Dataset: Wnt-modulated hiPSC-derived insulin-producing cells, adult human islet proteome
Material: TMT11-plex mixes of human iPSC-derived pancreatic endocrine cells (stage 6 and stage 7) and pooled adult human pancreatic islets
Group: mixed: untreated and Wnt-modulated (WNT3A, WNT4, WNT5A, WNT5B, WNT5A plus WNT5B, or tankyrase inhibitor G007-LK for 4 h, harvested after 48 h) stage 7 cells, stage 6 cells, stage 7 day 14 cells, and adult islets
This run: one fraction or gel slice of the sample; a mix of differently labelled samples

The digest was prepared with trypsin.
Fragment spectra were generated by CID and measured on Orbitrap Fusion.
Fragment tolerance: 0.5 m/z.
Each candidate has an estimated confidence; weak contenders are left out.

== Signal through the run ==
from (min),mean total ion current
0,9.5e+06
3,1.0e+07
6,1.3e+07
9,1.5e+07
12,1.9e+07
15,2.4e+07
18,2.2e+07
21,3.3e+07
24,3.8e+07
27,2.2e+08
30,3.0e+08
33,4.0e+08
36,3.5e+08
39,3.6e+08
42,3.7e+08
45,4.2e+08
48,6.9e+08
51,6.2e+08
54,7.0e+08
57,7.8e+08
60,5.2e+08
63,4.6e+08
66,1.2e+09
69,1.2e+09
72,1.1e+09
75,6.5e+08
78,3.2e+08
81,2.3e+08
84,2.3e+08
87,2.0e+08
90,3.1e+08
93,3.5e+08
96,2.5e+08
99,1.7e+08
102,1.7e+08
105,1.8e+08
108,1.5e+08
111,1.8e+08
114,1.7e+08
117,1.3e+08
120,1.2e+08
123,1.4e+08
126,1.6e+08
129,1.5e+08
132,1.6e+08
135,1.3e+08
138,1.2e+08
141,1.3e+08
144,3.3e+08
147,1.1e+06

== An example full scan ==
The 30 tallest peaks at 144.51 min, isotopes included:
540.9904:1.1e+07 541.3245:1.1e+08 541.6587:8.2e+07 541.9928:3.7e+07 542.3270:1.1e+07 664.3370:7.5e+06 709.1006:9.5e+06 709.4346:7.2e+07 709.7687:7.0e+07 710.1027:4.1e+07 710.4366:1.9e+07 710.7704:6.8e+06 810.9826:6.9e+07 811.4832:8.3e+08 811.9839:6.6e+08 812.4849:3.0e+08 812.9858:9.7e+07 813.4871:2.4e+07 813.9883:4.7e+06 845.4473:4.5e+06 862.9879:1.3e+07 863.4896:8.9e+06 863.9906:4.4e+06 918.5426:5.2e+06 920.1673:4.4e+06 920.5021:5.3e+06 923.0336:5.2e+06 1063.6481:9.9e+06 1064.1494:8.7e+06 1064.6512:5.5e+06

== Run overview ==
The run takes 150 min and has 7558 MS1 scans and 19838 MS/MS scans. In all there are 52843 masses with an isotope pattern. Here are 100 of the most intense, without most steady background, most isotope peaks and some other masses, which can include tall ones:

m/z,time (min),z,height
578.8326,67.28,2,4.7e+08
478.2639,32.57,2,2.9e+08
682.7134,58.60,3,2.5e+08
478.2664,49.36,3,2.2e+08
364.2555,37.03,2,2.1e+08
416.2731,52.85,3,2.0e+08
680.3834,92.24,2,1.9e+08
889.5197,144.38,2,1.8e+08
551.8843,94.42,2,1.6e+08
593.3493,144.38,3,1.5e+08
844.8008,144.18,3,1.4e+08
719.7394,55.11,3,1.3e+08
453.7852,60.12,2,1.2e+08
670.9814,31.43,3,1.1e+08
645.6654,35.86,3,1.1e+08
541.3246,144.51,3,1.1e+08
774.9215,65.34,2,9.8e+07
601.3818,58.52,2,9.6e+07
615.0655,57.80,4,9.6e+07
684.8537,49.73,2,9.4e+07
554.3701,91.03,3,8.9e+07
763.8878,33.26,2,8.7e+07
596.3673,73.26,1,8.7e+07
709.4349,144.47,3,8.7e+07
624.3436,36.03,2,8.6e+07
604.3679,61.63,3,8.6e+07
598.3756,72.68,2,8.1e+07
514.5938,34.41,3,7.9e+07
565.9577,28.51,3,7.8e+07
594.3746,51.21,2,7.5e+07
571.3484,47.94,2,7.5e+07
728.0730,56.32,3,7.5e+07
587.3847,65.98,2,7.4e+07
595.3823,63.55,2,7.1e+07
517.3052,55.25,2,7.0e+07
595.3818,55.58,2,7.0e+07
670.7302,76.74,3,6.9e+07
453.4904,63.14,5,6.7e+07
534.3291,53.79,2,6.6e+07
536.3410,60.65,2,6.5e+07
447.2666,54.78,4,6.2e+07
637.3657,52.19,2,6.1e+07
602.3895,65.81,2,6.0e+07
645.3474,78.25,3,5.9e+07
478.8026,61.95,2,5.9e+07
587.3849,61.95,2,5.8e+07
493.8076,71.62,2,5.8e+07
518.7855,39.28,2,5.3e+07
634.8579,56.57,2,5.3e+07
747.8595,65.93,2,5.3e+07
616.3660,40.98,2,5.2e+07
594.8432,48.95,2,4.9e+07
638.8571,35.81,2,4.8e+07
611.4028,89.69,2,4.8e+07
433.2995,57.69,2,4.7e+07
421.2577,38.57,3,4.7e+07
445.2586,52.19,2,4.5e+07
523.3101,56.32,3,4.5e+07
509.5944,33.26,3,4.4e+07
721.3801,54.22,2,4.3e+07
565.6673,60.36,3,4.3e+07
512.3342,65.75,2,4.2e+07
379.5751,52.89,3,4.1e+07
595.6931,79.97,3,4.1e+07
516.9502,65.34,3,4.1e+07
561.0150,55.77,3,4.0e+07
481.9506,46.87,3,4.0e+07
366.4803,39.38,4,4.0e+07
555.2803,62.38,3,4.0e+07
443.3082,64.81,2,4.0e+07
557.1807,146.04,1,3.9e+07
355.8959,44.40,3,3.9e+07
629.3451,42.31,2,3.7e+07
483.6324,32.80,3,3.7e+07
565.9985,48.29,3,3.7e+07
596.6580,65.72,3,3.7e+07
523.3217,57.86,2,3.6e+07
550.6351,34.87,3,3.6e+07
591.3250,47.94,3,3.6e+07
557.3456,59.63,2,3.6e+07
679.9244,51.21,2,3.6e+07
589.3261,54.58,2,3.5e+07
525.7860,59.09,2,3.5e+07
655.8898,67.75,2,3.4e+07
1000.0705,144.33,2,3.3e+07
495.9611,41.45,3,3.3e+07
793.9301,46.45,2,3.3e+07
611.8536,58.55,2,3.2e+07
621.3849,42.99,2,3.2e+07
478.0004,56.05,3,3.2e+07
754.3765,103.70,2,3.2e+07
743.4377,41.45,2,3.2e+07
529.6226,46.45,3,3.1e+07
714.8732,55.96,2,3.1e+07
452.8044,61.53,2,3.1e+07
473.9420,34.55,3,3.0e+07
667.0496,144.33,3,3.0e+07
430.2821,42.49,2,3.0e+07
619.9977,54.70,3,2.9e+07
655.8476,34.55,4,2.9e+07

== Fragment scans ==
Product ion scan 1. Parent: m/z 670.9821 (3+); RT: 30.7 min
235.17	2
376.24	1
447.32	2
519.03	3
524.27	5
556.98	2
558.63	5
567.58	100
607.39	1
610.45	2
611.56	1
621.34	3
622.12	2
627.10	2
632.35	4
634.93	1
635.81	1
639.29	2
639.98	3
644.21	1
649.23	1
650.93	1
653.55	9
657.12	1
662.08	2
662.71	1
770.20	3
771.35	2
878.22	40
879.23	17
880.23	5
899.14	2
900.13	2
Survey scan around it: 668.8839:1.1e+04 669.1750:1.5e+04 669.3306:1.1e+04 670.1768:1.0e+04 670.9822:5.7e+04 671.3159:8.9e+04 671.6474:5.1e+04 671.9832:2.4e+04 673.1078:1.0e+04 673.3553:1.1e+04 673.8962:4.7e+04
What it could be:
* [+229.1629]-C[+57.0215]C[+57.0215]AAADPHEC[+57.0215]YAK[+229.1629], probability 0.98
Annotation: 447.32 [y2 +AK[+229.1629]], 610.45 [y3 +Y], 770.20 [y4 +C[+57.0215]], 519.03 [y6^2 +HE], 567.58 [y7^2 +P], 878.22 [b6], 611.56 [y3+i], 771.35 [y4+i], 879.23 [b6+i]

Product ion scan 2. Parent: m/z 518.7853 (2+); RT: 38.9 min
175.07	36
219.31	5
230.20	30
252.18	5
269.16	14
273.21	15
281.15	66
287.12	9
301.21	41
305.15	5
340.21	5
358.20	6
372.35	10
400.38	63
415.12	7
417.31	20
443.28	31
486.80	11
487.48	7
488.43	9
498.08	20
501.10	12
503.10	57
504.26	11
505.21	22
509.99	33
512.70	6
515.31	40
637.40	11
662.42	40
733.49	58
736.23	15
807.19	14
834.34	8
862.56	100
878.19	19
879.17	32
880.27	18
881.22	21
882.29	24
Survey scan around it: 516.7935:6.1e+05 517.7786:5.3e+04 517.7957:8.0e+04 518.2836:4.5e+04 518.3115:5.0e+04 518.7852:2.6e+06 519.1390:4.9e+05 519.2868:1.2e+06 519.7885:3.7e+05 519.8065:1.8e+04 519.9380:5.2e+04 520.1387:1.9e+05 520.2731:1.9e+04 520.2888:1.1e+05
What it could be:
* [+229.1629]-AVDFAER, probability 0.99
Annotation: 175.07 [y1 +R], 637.40 [y5], 736.23 [y6 +V], 301.21 [b1 +[+229.1629]-A], 400.38 [b2 +V], 515.31 [b3 +D], 662.42 [b4 +F], 733.49 [b5 +A], 862.56 [b6 +E], 287.12 [y2-NH3], 358.20 [y3-NH3], 505.21 [y4-NH3], 273.21 [a1], 372.35 [a2], 487.48 [a3], 834.34 [a6], 509.99 [prec-H2O^2]

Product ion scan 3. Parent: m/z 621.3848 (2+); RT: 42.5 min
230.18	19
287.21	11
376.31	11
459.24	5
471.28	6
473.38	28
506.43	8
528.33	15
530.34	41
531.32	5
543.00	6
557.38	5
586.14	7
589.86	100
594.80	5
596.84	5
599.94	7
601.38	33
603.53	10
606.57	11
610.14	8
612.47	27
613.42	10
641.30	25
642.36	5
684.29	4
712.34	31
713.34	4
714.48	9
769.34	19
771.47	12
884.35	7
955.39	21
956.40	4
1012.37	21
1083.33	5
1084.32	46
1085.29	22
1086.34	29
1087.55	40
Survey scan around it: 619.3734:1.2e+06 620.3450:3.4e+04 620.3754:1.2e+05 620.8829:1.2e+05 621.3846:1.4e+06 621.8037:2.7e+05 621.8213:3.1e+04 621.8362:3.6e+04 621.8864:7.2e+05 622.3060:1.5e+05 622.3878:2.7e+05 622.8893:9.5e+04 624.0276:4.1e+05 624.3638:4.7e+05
What it could be:
* [+229.1629]-GPSGLAGPK[+229.1629], probability 0.99
Annotation: 376.31 [y1 +K[+229.1629]], 473.38 [y2 +P], 530.34 [y3 +G], 601.38 [y4 +A], 714.48 [y5 +L], 771.47 [y6 +G], 287.21 [b1 +[+229.1629]-G], 471.28 [b3 +PS], 528.33 [b4 +G], 641.30 [b5 +L], 712.34 [b6 +A], 769.34 [b7 +G], 612.47 [prec-H2O^2], 531.32 [y3+i], 642.36 [b5+i], 713.34 [b6+i]

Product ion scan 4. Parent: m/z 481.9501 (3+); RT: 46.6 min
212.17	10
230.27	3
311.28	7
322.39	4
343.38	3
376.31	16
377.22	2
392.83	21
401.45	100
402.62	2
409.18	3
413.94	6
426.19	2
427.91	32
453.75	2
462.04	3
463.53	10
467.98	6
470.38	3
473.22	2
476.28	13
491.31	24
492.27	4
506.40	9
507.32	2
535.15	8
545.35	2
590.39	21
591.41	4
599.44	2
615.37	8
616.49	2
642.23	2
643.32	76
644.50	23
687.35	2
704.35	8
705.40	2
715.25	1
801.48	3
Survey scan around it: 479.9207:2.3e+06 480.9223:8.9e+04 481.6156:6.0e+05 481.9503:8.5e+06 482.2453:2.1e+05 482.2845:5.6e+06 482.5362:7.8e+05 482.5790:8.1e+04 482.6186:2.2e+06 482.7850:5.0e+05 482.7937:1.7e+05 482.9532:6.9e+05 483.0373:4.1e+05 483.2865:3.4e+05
What it could be:
* [+229.1629]-IYHPNVDK[+229.1629], probability 0.99
Annotation: 376.31 [y1 +K[+229.1629]], 491.31 [y2 +D], 590.39 [y3 +V], 704.35 [y4 +N], 801.48 [y5 +P], 401.45 [y5^2], 343.38 [b1 +[+229.1629]-I], 506.40 [b2 +Y], 643.32 [b3 +H], 322.39 [b3^2], 427.91 [b5^2 +PN], 473.22 [y2-H2O], 615.37 [a3], 476.28 [prec-H2O^3], 377.22 [y1+i], 492.27 [y2+i], 507.32 [b2+i], 591.41 [y3+i], 644.50 [b3+i], 705.40 [y4+i]

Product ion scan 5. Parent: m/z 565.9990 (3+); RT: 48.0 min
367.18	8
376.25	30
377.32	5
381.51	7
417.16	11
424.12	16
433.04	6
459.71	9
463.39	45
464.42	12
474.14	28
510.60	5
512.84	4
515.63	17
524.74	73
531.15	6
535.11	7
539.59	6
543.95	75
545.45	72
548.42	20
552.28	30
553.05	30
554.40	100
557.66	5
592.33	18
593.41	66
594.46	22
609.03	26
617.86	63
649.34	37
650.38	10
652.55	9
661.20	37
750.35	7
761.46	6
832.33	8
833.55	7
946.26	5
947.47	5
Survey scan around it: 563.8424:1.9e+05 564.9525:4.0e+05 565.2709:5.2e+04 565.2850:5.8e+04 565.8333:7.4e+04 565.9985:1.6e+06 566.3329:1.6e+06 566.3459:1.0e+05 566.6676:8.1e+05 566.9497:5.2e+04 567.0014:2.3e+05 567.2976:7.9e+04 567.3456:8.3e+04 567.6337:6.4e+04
What it could be:
* [+229.1629]-HLIPAANTGESK[+229.1629], probability 0.99
Annotation: 376.25 [y1 +K[+229.1629]], 463.39 [y2 +S], 592.33 [y3 +E], 649.34 [y4 +G], 750.35 [y5 +T], 552.28 [y9^2], 609.03 [y10^2 +I], 367.18 [b1 +[+229.1629]-H], 593.41 [b3 +LI], 761.46 [b5 +PA], 417.16 [b6^2 +A], 474.14 [b7^2 +N], 524.74 [b8^2 +T], 661.20 [b11^2 +GES], 459.71 [y7-NH3^2 or y7-H2O^2], 377.32 [y1+i], 464.42 [y2+i], 594.46 [b3+i], 650.38 [y4+i]

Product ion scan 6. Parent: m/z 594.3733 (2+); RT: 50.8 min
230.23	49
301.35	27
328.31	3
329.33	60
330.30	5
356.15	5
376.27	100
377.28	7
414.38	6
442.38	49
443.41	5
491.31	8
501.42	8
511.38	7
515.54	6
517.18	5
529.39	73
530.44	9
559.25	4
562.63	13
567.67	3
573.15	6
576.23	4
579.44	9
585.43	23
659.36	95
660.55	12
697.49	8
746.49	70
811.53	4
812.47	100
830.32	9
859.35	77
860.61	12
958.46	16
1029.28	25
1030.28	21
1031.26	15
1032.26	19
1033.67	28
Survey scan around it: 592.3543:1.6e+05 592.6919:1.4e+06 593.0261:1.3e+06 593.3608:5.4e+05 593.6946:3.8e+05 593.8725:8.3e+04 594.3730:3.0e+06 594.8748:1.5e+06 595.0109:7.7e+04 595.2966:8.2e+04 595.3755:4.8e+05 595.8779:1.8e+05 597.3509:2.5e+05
What it could be:
* [+229.1629]-VLSPADK[+229.1629], probability 0.99
Annotation: 376.27 [y1 +K[+229.1629]], 491.31 [y2 +D], 659.36 [y4 +PA], 746.49 [y5 +S], 859.35 [y6 +L], 329.33 [b1 +[+229.1629]-V], 442.38 [b2 +L], 529.39 [b3 +S], 697.49 [b5 +PA], 812.47 [b6 +D], 511.38 [b3-H2O], 301.35 [a1], 414.38 [a2], 501.42 [a3], 585.43 [prec-H2O^2], 377.28 [y1+i], 443.41 [b2+i], 530.44 [b3+i], 660.55 [y4+i]

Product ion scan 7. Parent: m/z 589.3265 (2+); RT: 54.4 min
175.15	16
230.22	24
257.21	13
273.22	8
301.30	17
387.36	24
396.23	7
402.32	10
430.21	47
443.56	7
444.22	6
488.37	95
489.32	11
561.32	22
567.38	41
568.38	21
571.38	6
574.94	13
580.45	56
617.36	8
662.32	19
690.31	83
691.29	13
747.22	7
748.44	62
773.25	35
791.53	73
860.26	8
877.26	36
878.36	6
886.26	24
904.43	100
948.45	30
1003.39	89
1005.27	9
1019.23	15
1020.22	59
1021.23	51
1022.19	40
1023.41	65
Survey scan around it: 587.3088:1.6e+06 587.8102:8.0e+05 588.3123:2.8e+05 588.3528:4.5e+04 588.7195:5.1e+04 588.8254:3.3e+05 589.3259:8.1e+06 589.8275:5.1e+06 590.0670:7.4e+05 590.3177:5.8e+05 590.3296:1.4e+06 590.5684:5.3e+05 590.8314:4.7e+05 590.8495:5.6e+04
What it could be:
* [+229.1629]-AEMETLVR, probability 0.99
Annotation: 175.15 [y1 +R], 387.36 [y3 +LV], 488.37 [y4 +T], 617.36 [y5 +E], 748.44 [y6 +M], 877.26 [y7 +E], 301.30 [b1 +[+229.1629]-A], 430.21 [b2 +E], 561.32 [b3 +M], 690.31 [b4 +E], 791.53 [b5 +T], 904.43 [b6 +L], 1003.39 [b7 +V], 257.21 [y2-NH3], 860.26 [y7-NH3], 273.22 [a1], 402.32 [a2], 662.32 [a4], 580.45 [prec-H2O^2], 489.32 [y4+i], 691.29 [b4+i], 878.36 [y7+i]

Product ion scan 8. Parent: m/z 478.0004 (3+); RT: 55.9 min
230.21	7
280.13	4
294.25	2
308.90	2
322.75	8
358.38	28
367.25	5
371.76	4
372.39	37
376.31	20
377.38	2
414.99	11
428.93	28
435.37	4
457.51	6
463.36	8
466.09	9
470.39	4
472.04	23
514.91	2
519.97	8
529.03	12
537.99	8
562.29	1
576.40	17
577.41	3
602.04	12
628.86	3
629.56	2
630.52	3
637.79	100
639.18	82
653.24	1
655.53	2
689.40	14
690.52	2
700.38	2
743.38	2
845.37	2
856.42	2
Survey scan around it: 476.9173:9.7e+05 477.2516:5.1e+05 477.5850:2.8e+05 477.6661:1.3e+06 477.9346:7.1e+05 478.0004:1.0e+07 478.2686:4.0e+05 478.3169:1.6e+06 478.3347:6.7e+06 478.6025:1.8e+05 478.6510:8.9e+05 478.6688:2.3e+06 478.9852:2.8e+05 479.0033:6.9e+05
What it could be:
* [+229.1629]-K[+229.1629]GVITVK[+229.1629], probability 0.98
Annotation: 376.31 [y1 +K[+229.1629]], 576.40 [y3 +TV], 689.40 [y4 +I], 294.25 [b1^2 +[+229.1629]-K[+229.1629]], 322.75 [b2^2 +G], 372.39 [b3^2 +V], 856.42 [b4 +I], 428.93 [b4^2], 529.03 [b6^2 +TV], 358.38 [y1-H2O], 470.39 [b5-H2O^2], 519.97 [b6-H2O^2], 472.04 [prec-H2O^3], 377.38 [y1+i], 577.41 [y3+i], 690.52 [y4+i]

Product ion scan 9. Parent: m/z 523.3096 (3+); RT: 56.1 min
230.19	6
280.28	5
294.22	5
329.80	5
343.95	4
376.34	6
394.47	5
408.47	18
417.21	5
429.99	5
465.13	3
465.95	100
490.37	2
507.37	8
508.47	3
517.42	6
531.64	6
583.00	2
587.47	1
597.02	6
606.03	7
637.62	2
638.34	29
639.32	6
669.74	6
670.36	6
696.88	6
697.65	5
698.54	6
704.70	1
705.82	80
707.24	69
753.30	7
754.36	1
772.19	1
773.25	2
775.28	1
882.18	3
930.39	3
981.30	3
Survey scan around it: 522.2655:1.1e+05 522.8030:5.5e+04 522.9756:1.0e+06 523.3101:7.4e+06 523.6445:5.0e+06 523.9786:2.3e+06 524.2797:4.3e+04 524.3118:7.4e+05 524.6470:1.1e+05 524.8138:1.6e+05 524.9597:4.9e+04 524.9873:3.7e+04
What it could be:
* [+229.1629]-K[+229.1629]VEDMMK[+229.1629], probability 0.98
Annotation: 376.34 [y1 +K[+229.1629]], 507.37 [y2 +M], 638.34 [y3 +M], 753.30 [y4 +D], 587.47 [b1 +[+229.1629]-K[+229.1629]], 294.22 [b1^2], 343.95 [b2^2 +V], 408.47 [b3^2 +E], 930.39 [b4 +D], 465.95 [b4^2], 597.02 [b6^2 +MM], 508.47 [y2+i], 639.32 [y3+i], 754.36 [y4+i]

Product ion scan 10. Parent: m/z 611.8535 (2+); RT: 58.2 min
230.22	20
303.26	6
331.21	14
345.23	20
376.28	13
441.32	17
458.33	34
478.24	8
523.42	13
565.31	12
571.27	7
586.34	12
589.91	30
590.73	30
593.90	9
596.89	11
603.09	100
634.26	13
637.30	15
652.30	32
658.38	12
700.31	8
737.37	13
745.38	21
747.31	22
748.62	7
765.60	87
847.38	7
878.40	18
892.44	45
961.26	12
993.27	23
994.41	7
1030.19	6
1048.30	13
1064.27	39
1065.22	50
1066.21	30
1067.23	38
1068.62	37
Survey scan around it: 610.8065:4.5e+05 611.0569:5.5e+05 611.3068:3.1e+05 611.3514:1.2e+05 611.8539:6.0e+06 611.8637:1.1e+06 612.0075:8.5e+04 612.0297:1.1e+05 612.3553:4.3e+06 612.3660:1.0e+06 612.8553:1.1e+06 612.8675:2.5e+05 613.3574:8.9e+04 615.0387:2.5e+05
What it could be:
* [+229.1629]-TFSSIPVSR, probability 0.99
Annotation: 458.33 [y4], 571.27 [y5 +I], 658.38 [y6 +S], 745.38 [y7 +S], 892.44 [y8 +F], 331.21 [b1 +[+229.1629]-T], 478.24 [b2 +F], 565.31 [b3 +S], 652.30 [b4 +S], 634.26 [b4-H2O], 747.31 [b5-H2O], 303.26 [a1], 737.37 [a5], 603.09 [prec-H2O^2]

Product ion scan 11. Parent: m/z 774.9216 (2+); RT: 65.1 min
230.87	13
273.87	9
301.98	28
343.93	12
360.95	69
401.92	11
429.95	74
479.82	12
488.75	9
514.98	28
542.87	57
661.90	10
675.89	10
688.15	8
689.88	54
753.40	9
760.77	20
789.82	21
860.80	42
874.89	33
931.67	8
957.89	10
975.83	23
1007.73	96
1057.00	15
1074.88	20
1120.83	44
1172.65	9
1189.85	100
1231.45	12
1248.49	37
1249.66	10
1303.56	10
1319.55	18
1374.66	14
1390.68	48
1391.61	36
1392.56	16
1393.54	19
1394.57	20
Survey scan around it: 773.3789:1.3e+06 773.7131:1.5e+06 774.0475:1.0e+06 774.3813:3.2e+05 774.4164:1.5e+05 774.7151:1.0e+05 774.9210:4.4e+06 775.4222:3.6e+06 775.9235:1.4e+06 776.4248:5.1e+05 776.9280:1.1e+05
What it could be:
* [+229.1629]-AQIFANTVDNAR, probability 0.99
Annotation: 789.82 [y7], 860.80 [y8 +A], 1007.73 [y9 +F], 1120.83 [y10 +I], 689.88 [b4], 760.77 [b5 +A], 874.89 [b6 +N], 975.83 [b7 +T], 1074.88 [b8 +V], 1189.85 [b9 +D], 957.89 [b7-H2O], 1057.00 [b8-H2O]

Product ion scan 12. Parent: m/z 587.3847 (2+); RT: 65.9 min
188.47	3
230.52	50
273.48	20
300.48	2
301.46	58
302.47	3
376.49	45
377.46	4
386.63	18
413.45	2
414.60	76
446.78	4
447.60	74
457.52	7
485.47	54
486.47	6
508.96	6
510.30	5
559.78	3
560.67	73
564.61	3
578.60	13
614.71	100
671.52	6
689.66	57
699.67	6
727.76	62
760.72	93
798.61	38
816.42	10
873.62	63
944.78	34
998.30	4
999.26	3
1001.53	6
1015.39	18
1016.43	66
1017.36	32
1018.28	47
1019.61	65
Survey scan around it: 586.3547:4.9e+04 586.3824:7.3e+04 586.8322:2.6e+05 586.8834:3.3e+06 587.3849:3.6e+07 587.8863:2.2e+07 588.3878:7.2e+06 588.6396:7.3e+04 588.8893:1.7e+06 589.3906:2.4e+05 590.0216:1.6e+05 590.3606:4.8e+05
What it could be:
* [+229.1629]-ALAEIAK[+229.1629], probability 0.90
* [+229.1629]-ALAELAK[+229.1629], probability 0.05
Annotation (top candidate): 376.49 [y1 +K[+229.1629]], 447.60 [y2 +A], 560.67 [y3 +I], 689.66 [y4 +E], 760.72 [y5 +A], 873.62 [y6 +L], 301.46 [b1 +[+229.1629]-A], 414.60 [b2 +L], 485.47 [b3 +A], 614.71 [b4 +E], 727.76 [b5 +I], 798.61 [b6 +A], 671.52 [y4-H2O], 273.48 [a1], 386.63 [a2], 457.52 [a3], 699.67 [a5], 578.60 [prec-H2O^2], 377.46 [y1+i], 486.47 [b3+i]

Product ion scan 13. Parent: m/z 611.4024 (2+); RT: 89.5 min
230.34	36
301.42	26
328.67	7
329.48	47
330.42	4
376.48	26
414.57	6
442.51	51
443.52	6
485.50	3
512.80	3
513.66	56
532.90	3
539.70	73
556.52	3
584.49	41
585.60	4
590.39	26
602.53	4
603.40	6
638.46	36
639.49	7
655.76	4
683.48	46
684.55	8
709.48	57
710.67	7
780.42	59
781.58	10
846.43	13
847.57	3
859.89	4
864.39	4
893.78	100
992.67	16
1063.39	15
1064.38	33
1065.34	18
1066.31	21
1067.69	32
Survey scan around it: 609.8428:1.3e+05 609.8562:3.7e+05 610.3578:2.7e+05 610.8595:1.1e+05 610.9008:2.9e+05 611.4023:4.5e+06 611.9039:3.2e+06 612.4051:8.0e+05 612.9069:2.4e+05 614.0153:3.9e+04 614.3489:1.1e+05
What it could be:
* [+229.1629]-VLAAVYK[+229.1629], probability 0.99
Annotation: 376.48 [y1 +K[+229.1629]], 539.70 [y2 +Y], 638.46 [y3 +V], 709.48 [y4 +A], 780.42 [y5 +A], 893.78 [y6 +L], 329.48 [b1 +[+229.1629]-V], 442.51 [b2 +L], 513.66 [b3 +A], 584.49 [b4 +A], 683.48 [b5 +V], 846.43 [b6 +Y], 301.42 [a1], 414.57 [a2], 485.50 [a3], 556.52 [a4], 602.53 [prec-H2O^2], 443.52 [b2+i], 585.60 [b4+i], 639.49 [y3+i], 684.55 [b5+i], 710.67 [y4+i], 781.58 [y5+i], 847.57 [b6+i]

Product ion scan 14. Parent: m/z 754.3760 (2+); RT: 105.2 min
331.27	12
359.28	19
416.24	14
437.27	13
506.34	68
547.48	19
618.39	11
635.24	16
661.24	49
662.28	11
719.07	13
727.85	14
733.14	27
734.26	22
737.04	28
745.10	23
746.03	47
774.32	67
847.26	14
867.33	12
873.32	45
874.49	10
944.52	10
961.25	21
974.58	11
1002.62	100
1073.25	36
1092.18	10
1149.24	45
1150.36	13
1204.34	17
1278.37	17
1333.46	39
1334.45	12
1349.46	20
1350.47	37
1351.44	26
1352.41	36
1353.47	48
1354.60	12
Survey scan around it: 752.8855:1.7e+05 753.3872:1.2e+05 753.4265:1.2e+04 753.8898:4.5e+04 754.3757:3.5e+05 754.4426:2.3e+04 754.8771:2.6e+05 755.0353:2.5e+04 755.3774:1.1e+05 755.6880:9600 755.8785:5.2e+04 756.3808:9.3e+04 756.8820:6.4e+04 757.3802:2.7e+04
What it could be:
* [+229.1629]-EGMNIVEAMER, probability 0.99
Annotation: 506.34 [y4], 635.24 [y5 +E], 847.26 [y7 +IV], 961.25 [y8 +N], 1092.18 [y9 +M], 1149.24 [y10 +G], 359.28 [b1 +[+229.1629]-E], 416.24 [b2 +G], 661.24 [b4 +MN], 774.32 [b5 +I], 873.32 [b6 +V], 1002.62 [b7 +E], 1073.25 [b8 +A], 1204.34 [b9 +M], 1333.46 [b10 +E], 331.27 [a1], 745.10 [prec-H2O^2], 662.28 [b4+i], 874.49 [b6+i], 1150.36 [y10+i], 1334.45 [b10+i]

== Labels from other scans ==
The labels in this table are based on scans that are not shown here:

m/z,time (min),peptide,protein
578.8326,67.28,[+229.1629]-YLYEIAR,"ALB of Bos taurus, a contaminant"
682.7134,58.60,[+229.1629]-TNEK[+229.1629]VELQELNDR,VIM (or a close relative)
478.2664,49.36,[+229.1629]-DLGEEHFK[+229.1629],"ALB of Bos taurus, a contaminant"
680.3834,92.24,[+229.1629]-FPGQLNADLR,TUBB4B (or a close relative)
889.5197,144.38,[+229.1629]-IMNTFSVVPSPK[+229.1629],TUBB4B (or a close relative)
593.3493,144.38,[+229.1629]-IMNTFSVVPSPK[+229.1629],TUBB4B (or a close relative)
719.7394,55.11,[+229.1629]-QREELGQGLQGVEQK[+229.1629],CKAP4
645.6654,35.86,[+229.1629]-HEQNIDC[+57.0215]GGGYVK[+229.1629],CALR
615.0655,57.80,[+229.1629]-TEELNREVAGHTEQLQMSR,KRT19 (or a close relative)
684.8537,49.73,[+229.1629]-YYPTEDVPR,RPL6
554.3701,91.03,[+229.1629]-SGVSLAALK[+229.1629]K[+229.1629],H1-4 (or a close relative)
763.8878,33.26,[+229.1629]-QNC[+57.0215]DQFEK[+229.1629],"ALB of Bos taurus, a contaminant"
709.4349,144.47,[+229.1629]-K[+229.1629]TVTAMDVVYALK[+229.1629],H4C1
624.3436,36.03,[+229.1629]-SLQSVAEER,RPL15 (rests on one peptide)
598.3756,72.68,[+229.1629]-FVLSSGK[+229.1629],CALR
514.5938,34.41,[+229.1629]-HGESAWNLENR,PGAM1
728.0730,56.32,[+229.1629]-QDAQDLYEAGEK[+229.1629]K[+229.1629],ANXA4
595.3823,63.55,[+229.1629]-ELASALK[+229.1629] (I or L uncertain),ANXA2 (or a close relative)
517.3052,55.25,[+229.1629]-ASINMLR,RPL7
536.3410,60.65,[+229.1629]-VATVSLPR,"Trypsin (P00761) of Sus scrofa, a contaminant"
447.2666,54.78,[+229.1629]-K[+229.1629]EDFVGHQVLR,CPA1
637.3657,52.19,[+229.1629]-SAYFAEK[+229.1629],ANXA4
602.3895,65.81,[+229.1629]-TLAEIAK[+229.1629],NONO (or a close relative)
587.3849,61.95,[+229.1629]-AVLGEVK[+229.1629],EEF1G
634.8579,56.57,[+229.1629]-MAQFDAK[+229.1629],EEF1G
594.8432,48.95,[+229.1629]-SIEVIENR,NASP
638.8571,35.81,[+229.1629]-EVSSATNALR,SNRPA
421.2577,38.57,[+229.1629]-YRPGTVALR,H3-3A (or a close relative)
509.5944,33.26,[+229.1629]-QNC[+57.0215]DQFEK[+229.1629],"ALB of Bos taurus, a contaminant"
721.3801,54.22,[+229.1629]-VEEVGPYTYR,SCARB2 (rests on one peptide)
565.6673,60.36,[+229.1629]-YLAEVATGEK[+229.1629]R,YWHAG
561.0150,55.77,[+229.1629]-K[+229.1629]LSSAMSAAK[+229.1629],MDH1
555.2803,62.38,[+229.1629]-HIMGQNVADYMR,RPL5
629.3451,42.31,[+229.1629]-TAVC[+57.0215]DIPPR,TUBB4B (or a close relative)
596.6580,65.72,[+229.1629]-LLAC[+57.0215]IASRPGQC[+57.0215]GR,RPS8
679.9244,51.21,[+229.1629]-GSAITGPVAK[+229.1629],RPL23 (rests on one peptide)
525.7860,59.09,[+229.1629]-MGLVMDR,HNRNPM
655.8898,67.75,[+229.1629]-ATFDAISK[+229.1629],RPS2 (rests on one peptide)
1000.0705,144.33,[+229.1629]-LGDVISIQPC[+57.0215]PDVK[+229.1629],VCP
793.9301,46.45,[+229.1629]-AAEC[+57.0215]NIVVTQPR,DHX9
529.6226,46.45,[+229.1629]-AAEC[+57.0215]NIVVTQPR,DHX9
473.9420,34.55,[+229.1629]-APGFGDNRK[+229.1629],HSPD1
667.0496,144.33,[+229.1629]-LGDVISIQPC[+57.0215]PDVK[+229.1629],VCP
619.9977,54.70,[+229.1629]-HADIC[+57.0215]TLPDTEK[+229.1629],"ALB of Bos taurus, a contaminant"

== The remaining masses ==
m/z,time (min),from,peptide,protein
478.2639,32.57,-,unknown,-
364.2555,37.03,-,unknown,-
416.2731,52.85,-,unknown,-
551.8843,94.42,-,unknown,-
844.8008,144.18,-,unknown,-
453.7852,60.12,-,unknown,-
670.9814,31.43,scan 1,[+229.1629]-C[+57.0215]C[+57.0215]AAADPHEC[+57.0215]YAK[+229.1629],ALB
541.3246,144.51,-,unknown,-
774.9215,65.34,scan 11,[+229.1629]-AQIFANTVDNAR,KRT18 (or a close relative)
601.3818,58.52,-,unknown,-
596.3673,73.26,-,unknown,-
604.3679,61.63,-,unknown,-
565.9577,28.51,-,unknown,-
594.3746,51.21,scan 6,[+229.1629]-VLSPADK[+229.1629],HBA1 (or a close relative)
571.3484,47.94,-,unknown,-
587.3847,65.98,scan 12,[+229.1629]-ALAEIAK[+229.1629],SFPQ (or a close relative)
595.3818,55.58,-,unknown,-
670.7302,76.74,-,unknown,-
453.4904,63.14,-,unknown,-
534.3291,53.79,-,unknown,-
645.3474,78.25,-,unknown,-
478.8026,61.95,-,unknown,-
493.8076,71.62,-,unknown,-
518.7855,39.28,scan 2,[+229.1629]-AVDFAER,RPL8
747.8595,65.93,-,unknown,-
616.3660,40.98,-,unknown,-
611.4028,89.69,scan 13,[+229.1629]-VLAAVYK[+229.1629],ALDOA (or a close relative)
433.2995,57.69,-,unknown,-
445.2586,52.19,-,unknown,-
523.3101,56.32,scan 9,[+229.1629]-K[+229.1629]VEDMMK[+229.1629],EEF2
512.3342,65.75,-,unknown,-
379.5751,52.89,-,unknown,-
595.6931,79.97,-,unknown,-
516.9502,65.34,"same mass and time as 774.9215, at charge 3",[+229.1629]-AQIFANTVDNAR,KRT18 (or a close relative)
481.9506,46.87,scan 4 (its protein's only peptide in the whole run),[+229.1629]-IYHPNVDK[+229.1629],UBE2N (or a close relative) (rests on one peptide)
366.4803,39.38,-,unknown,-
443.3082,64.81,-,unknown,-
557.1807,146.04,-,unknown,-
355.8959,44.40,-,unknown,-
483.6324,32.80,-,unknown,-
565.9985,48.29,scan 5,[+229.1629]-HLIPAANTGESK[+229.1629],YWHAE
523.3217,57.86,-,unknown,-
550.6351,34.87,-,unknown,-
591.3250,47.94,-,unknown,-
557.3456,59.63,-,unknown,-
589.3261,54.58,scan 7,[+229.1629]-AEMETLVR,DPYSL5
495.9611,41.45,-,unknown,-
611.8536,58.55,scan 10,[+229.1629]-TFSSIPVSR,DYNC1H1
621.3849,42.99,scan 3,[+229.1629]-GPSGLAGPK[+229.1629],COL2A1
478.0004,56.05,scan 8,[+229.1629]-K[+229.1629]GVITVK[+229.1629],HSPD1
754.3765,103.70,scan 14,[+229.1629]-EGMNIVEAMER,PPIA
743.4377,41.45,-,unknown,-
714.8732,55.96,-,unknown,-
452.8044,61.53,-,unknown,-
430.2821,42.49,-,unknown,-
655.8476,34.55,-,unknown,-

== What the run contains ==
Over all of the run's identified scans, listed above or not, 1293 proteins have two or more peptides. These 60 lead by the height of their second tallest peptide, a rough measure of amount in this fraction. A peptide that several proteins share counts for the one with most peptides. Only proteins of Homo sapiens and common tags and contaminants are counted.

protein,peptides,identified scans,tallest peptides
"Albumin (ALB, P02769, Bos taurus), a common contaminant",26,49,8.3e+08 4.7e+08 2.2e+08
"Tubulin beta-4B chain (TUBB4B, P68371) (or a close relative)",13,47,1.9e+08 1.8e+08 3.7e+07
"Histone H4 (H4C1, P62805)",6,32,8.5e+08 8.7e+07 2.2e+07
"Calreticulin (CALR, P27797)",2,5,1.1e+08 8.1e+07
"Annexin A4 (ANXA4, P09525)",6,7,7.5e+07 6.1e+07 9.8e+05
"Non-POU domain-containing octamer-binding protein (NONO, Q15233)",9,12,1.0e+08 6.0e+07 5.0e+06
"Elongation factor 1-gamma (EEF1G, P26641)",6,16,5.8e+07 5.3e+07 2.9e+06
"14-3-3 protein epsilon (YWHAE, P62258)",9,13,5.7e+07 3.7e+07 5.7e+06
"Cytoplasmic dynein 1 heavy chain 1 (DYNC1H1, Q14204)",19,22,4.1e+07 3.2e+07 2.6e+07
"60 kDa heat shock protein, mitochondrial (HSPD1, P10809)",9,14,3.2e+07 3.0e+07 1.4e+07
"Heterogeneous nuclear ribonucleoprotein M (HNRNPM, P52272)",6,6,3.5e+07 2.5e+07 1.3e+06
"Malate dehydrogenase, cytoplasmic (MDH1, P40925)",4,5,4.0e+07 2.5e+07 4.7e+06
"Myosin-9 (MYH9, P35579)",15,16,2.8e+07 2.4e+07 2.3e+07
"Collagen alpha-1(II) chain (COL2A1, P02458)",11,23,3.2e+07 2.1e+07 1.7e+07
"26S proteasome non-ATPase regulatory subunit 8 (PSMD8, P48556)",4,4,2.6e+07 2.1e+07 7.0e+04
"Cellular retinoic acid-binding protein 1 (CRABP1, P29762)",7,12,2.0e+07 1.7e+07 1.1e+07
"Annexin A2 (ANXA2, P07355)",5,11,7.1e+07 1.6e+07 1.1e+07
"Annexin A5 (ANXA5, P08758)",3,3,2.8e+07 1.6e+07 1.6e+05
"Large ribosomal subunit protein eL6 (RPL6, Q02878)",3,4,9.4e+07 1.5e+07 6.3e+05
"Trypsin (P00761, Sus scrofa), a common contaminant",4,4,6.5e+07 1.4e+07 1.4e+06
"Actin, cytoplasmic 2 (ACTG1, P63261) (or a close relative)",12,32,1.8e+07 1.3e+07 6.9e+06
"Desmoplakin (DSP, P15924)",26,27,2.2e+07 1.3e+07 7.1e+06
"Peptidyl-prolyl cis-trans isomerase A (PPIA, P62937)",3,14,3.2e+07 1.3e+07 3.3e+05
"Phosphoglycerate kinase 1 (PGK1, P00558)",6,6,2.5e+07 1.3e+07 7.6e+06
"Vimentin (VIM, P08670)",8,23,2.5e+08 1.2e+07 5.0e+05
"Elongation factor 2 (EEF2, P13639)",11,20,4.5e+07 1.2e+07 2.3e+06
"Fructose-bisphosphate aldolase A (ALDOA, P04075)",5,7,4.8e+07 1.1e+07 1.6e+06
"Tropomyosin alpha-4 chain (TPM4, P67936)",4,6,2.3e+07 9.8e+06 1.5e+06
"Albumin (ALB, P02768)",7,9,1.1e+08 9.6e+06 2.4e+06
"Glutathione synthetase (GSS, P48637)",2,2,1.0e+07 9.4e+06
"WD repeat-containing protein 1 (WDR1, O75083)",4,14,1.6e+07 9.3e+06 2.3e+06
"Septin-2 (SEPTIN2, Q15019)",4,4,9.6e+06 9.3e+06 2.8e+05
"ATP-dependent RNA helicase A (DHX9, Q08211)",6,9,3.3e+07 9.2e+06 8.2e+05
"Large ribosomal subunit protein eL27 (RPL27, P61353)",2,4,1.0e+07 8.7e+06
"Nestin (NES, P48681)",6,6,1.1e+07 8.6e+06 4.6e+05
"Tricarboxylate transport protein, mitochondrial (SLC25A1, P53007)",2,2,2.4e+07 8.5e+06
"Hemoglobin subunit alpha (HBA1, P69905)",4,4,7.5e+07 8.4e+06 5.4e+05
"Keratin, type II cytoskeletal 8 (KRT8, P05787)",12,28,1.4e+07 8.3e+06 2.5e+06
"Heterogeneous nuclear ribonucleoprotein R (HNRNPR, O43390)",4,4,1.4e+07 8.0e+06 4.5e+06
"Lactoylglutathione lyase (GLO1, Q04760)",2,5,1.7e+07 7.9e+06
"Fatty acid synthase (FASN, P49327)",11,12,1.5e+07 7.8e+06 2.2e+06
"Sodium/potassium-transporting ATPase subunit alpha-1 (ATP1A1, P05023)",7,12,9.9e+06 7.8e+06 1.3e+06
"Alanine--tRNA ligase, cytoplasmic (AARS1, P49588)",6,10,8.7e+06 7.6e+06 3.3e+06
"Chromobox protein homolog 5 (CBX5, P45973)",2,3,8.4e+06 7.5e+06
"Transitional endoplasmic reticulum ATPase (VCP, P55072)",8,10,3.3e+07 7.4e+06 2.4e+06
"Fascin (FSCN1, Q16658)",4,5,1.6e+07 7.4e+06 2.2e+06
"V-type proton ATPase subunit B, brain isoform (ATP6V1B2, P21281)",5,5,1.0e+07 7.2e+06 1.9e+06
"Filamin-B (FLNB, O75369)",13,14,1.2e+07 6.9e+06 6.8e+06
"Insulin-like growth factor 2 mRNA-binding protein 1 (IGF2BP1, Q9NZI8)",8,10,7.3e+06 6.9e+06 4.6e+06
"Aldehyde dehydrogenase 1A1 (ALDH1A1, P00352)",3,7,2.4e+07 6.9e+06 0
"Protein disulfide-isomerase A4 (PDIA4, P13667)",5,7,7.1e+07 6.8e+06 5.0e+05
"Myosin-10 (MYH10, P35580)",8,9,1.5e+07 6.6e+06 3.9e+06
"Stress-70 protein, mitochondrial (HSPA9, P38646)",10,11,8.3e+06 6.5e+06 5.0e+06
"Interleukin enhancer-binding factor 2 (ILF2, Q12905)",3,4,2.0e+07 6.5e+06 3.3e+06
"Tubulin alpha-1A chain (TUBA1A, Q71U36) (or a close relative)",13,16,9.8e+06 6.4e+06 1.9e+06
"Creatine kinase B-type (CKB, P12277)",6,11,7.2e+06 6.3e+06 2.3e+06
"Dihydrolipoyl dehydrogenase, mitochondrial (DLD, P09622)",4,9,8.6e+06 6.2e+06 4.7e+06
"Probable ATP-dependent RNA helicase DDX17 (DDX17, Q92841)",4,8,1.3e+07 6.2e+06 1.7e+05
"Basigin (BSG, P35613)",3,6,7.7e+06 6.2e+06 3.2e+05
"6-phosphogluconate dehydrogenase, decarboxylating (PGD, P52209)",5,5,2.3e+07 6.2e+06 4.4e+06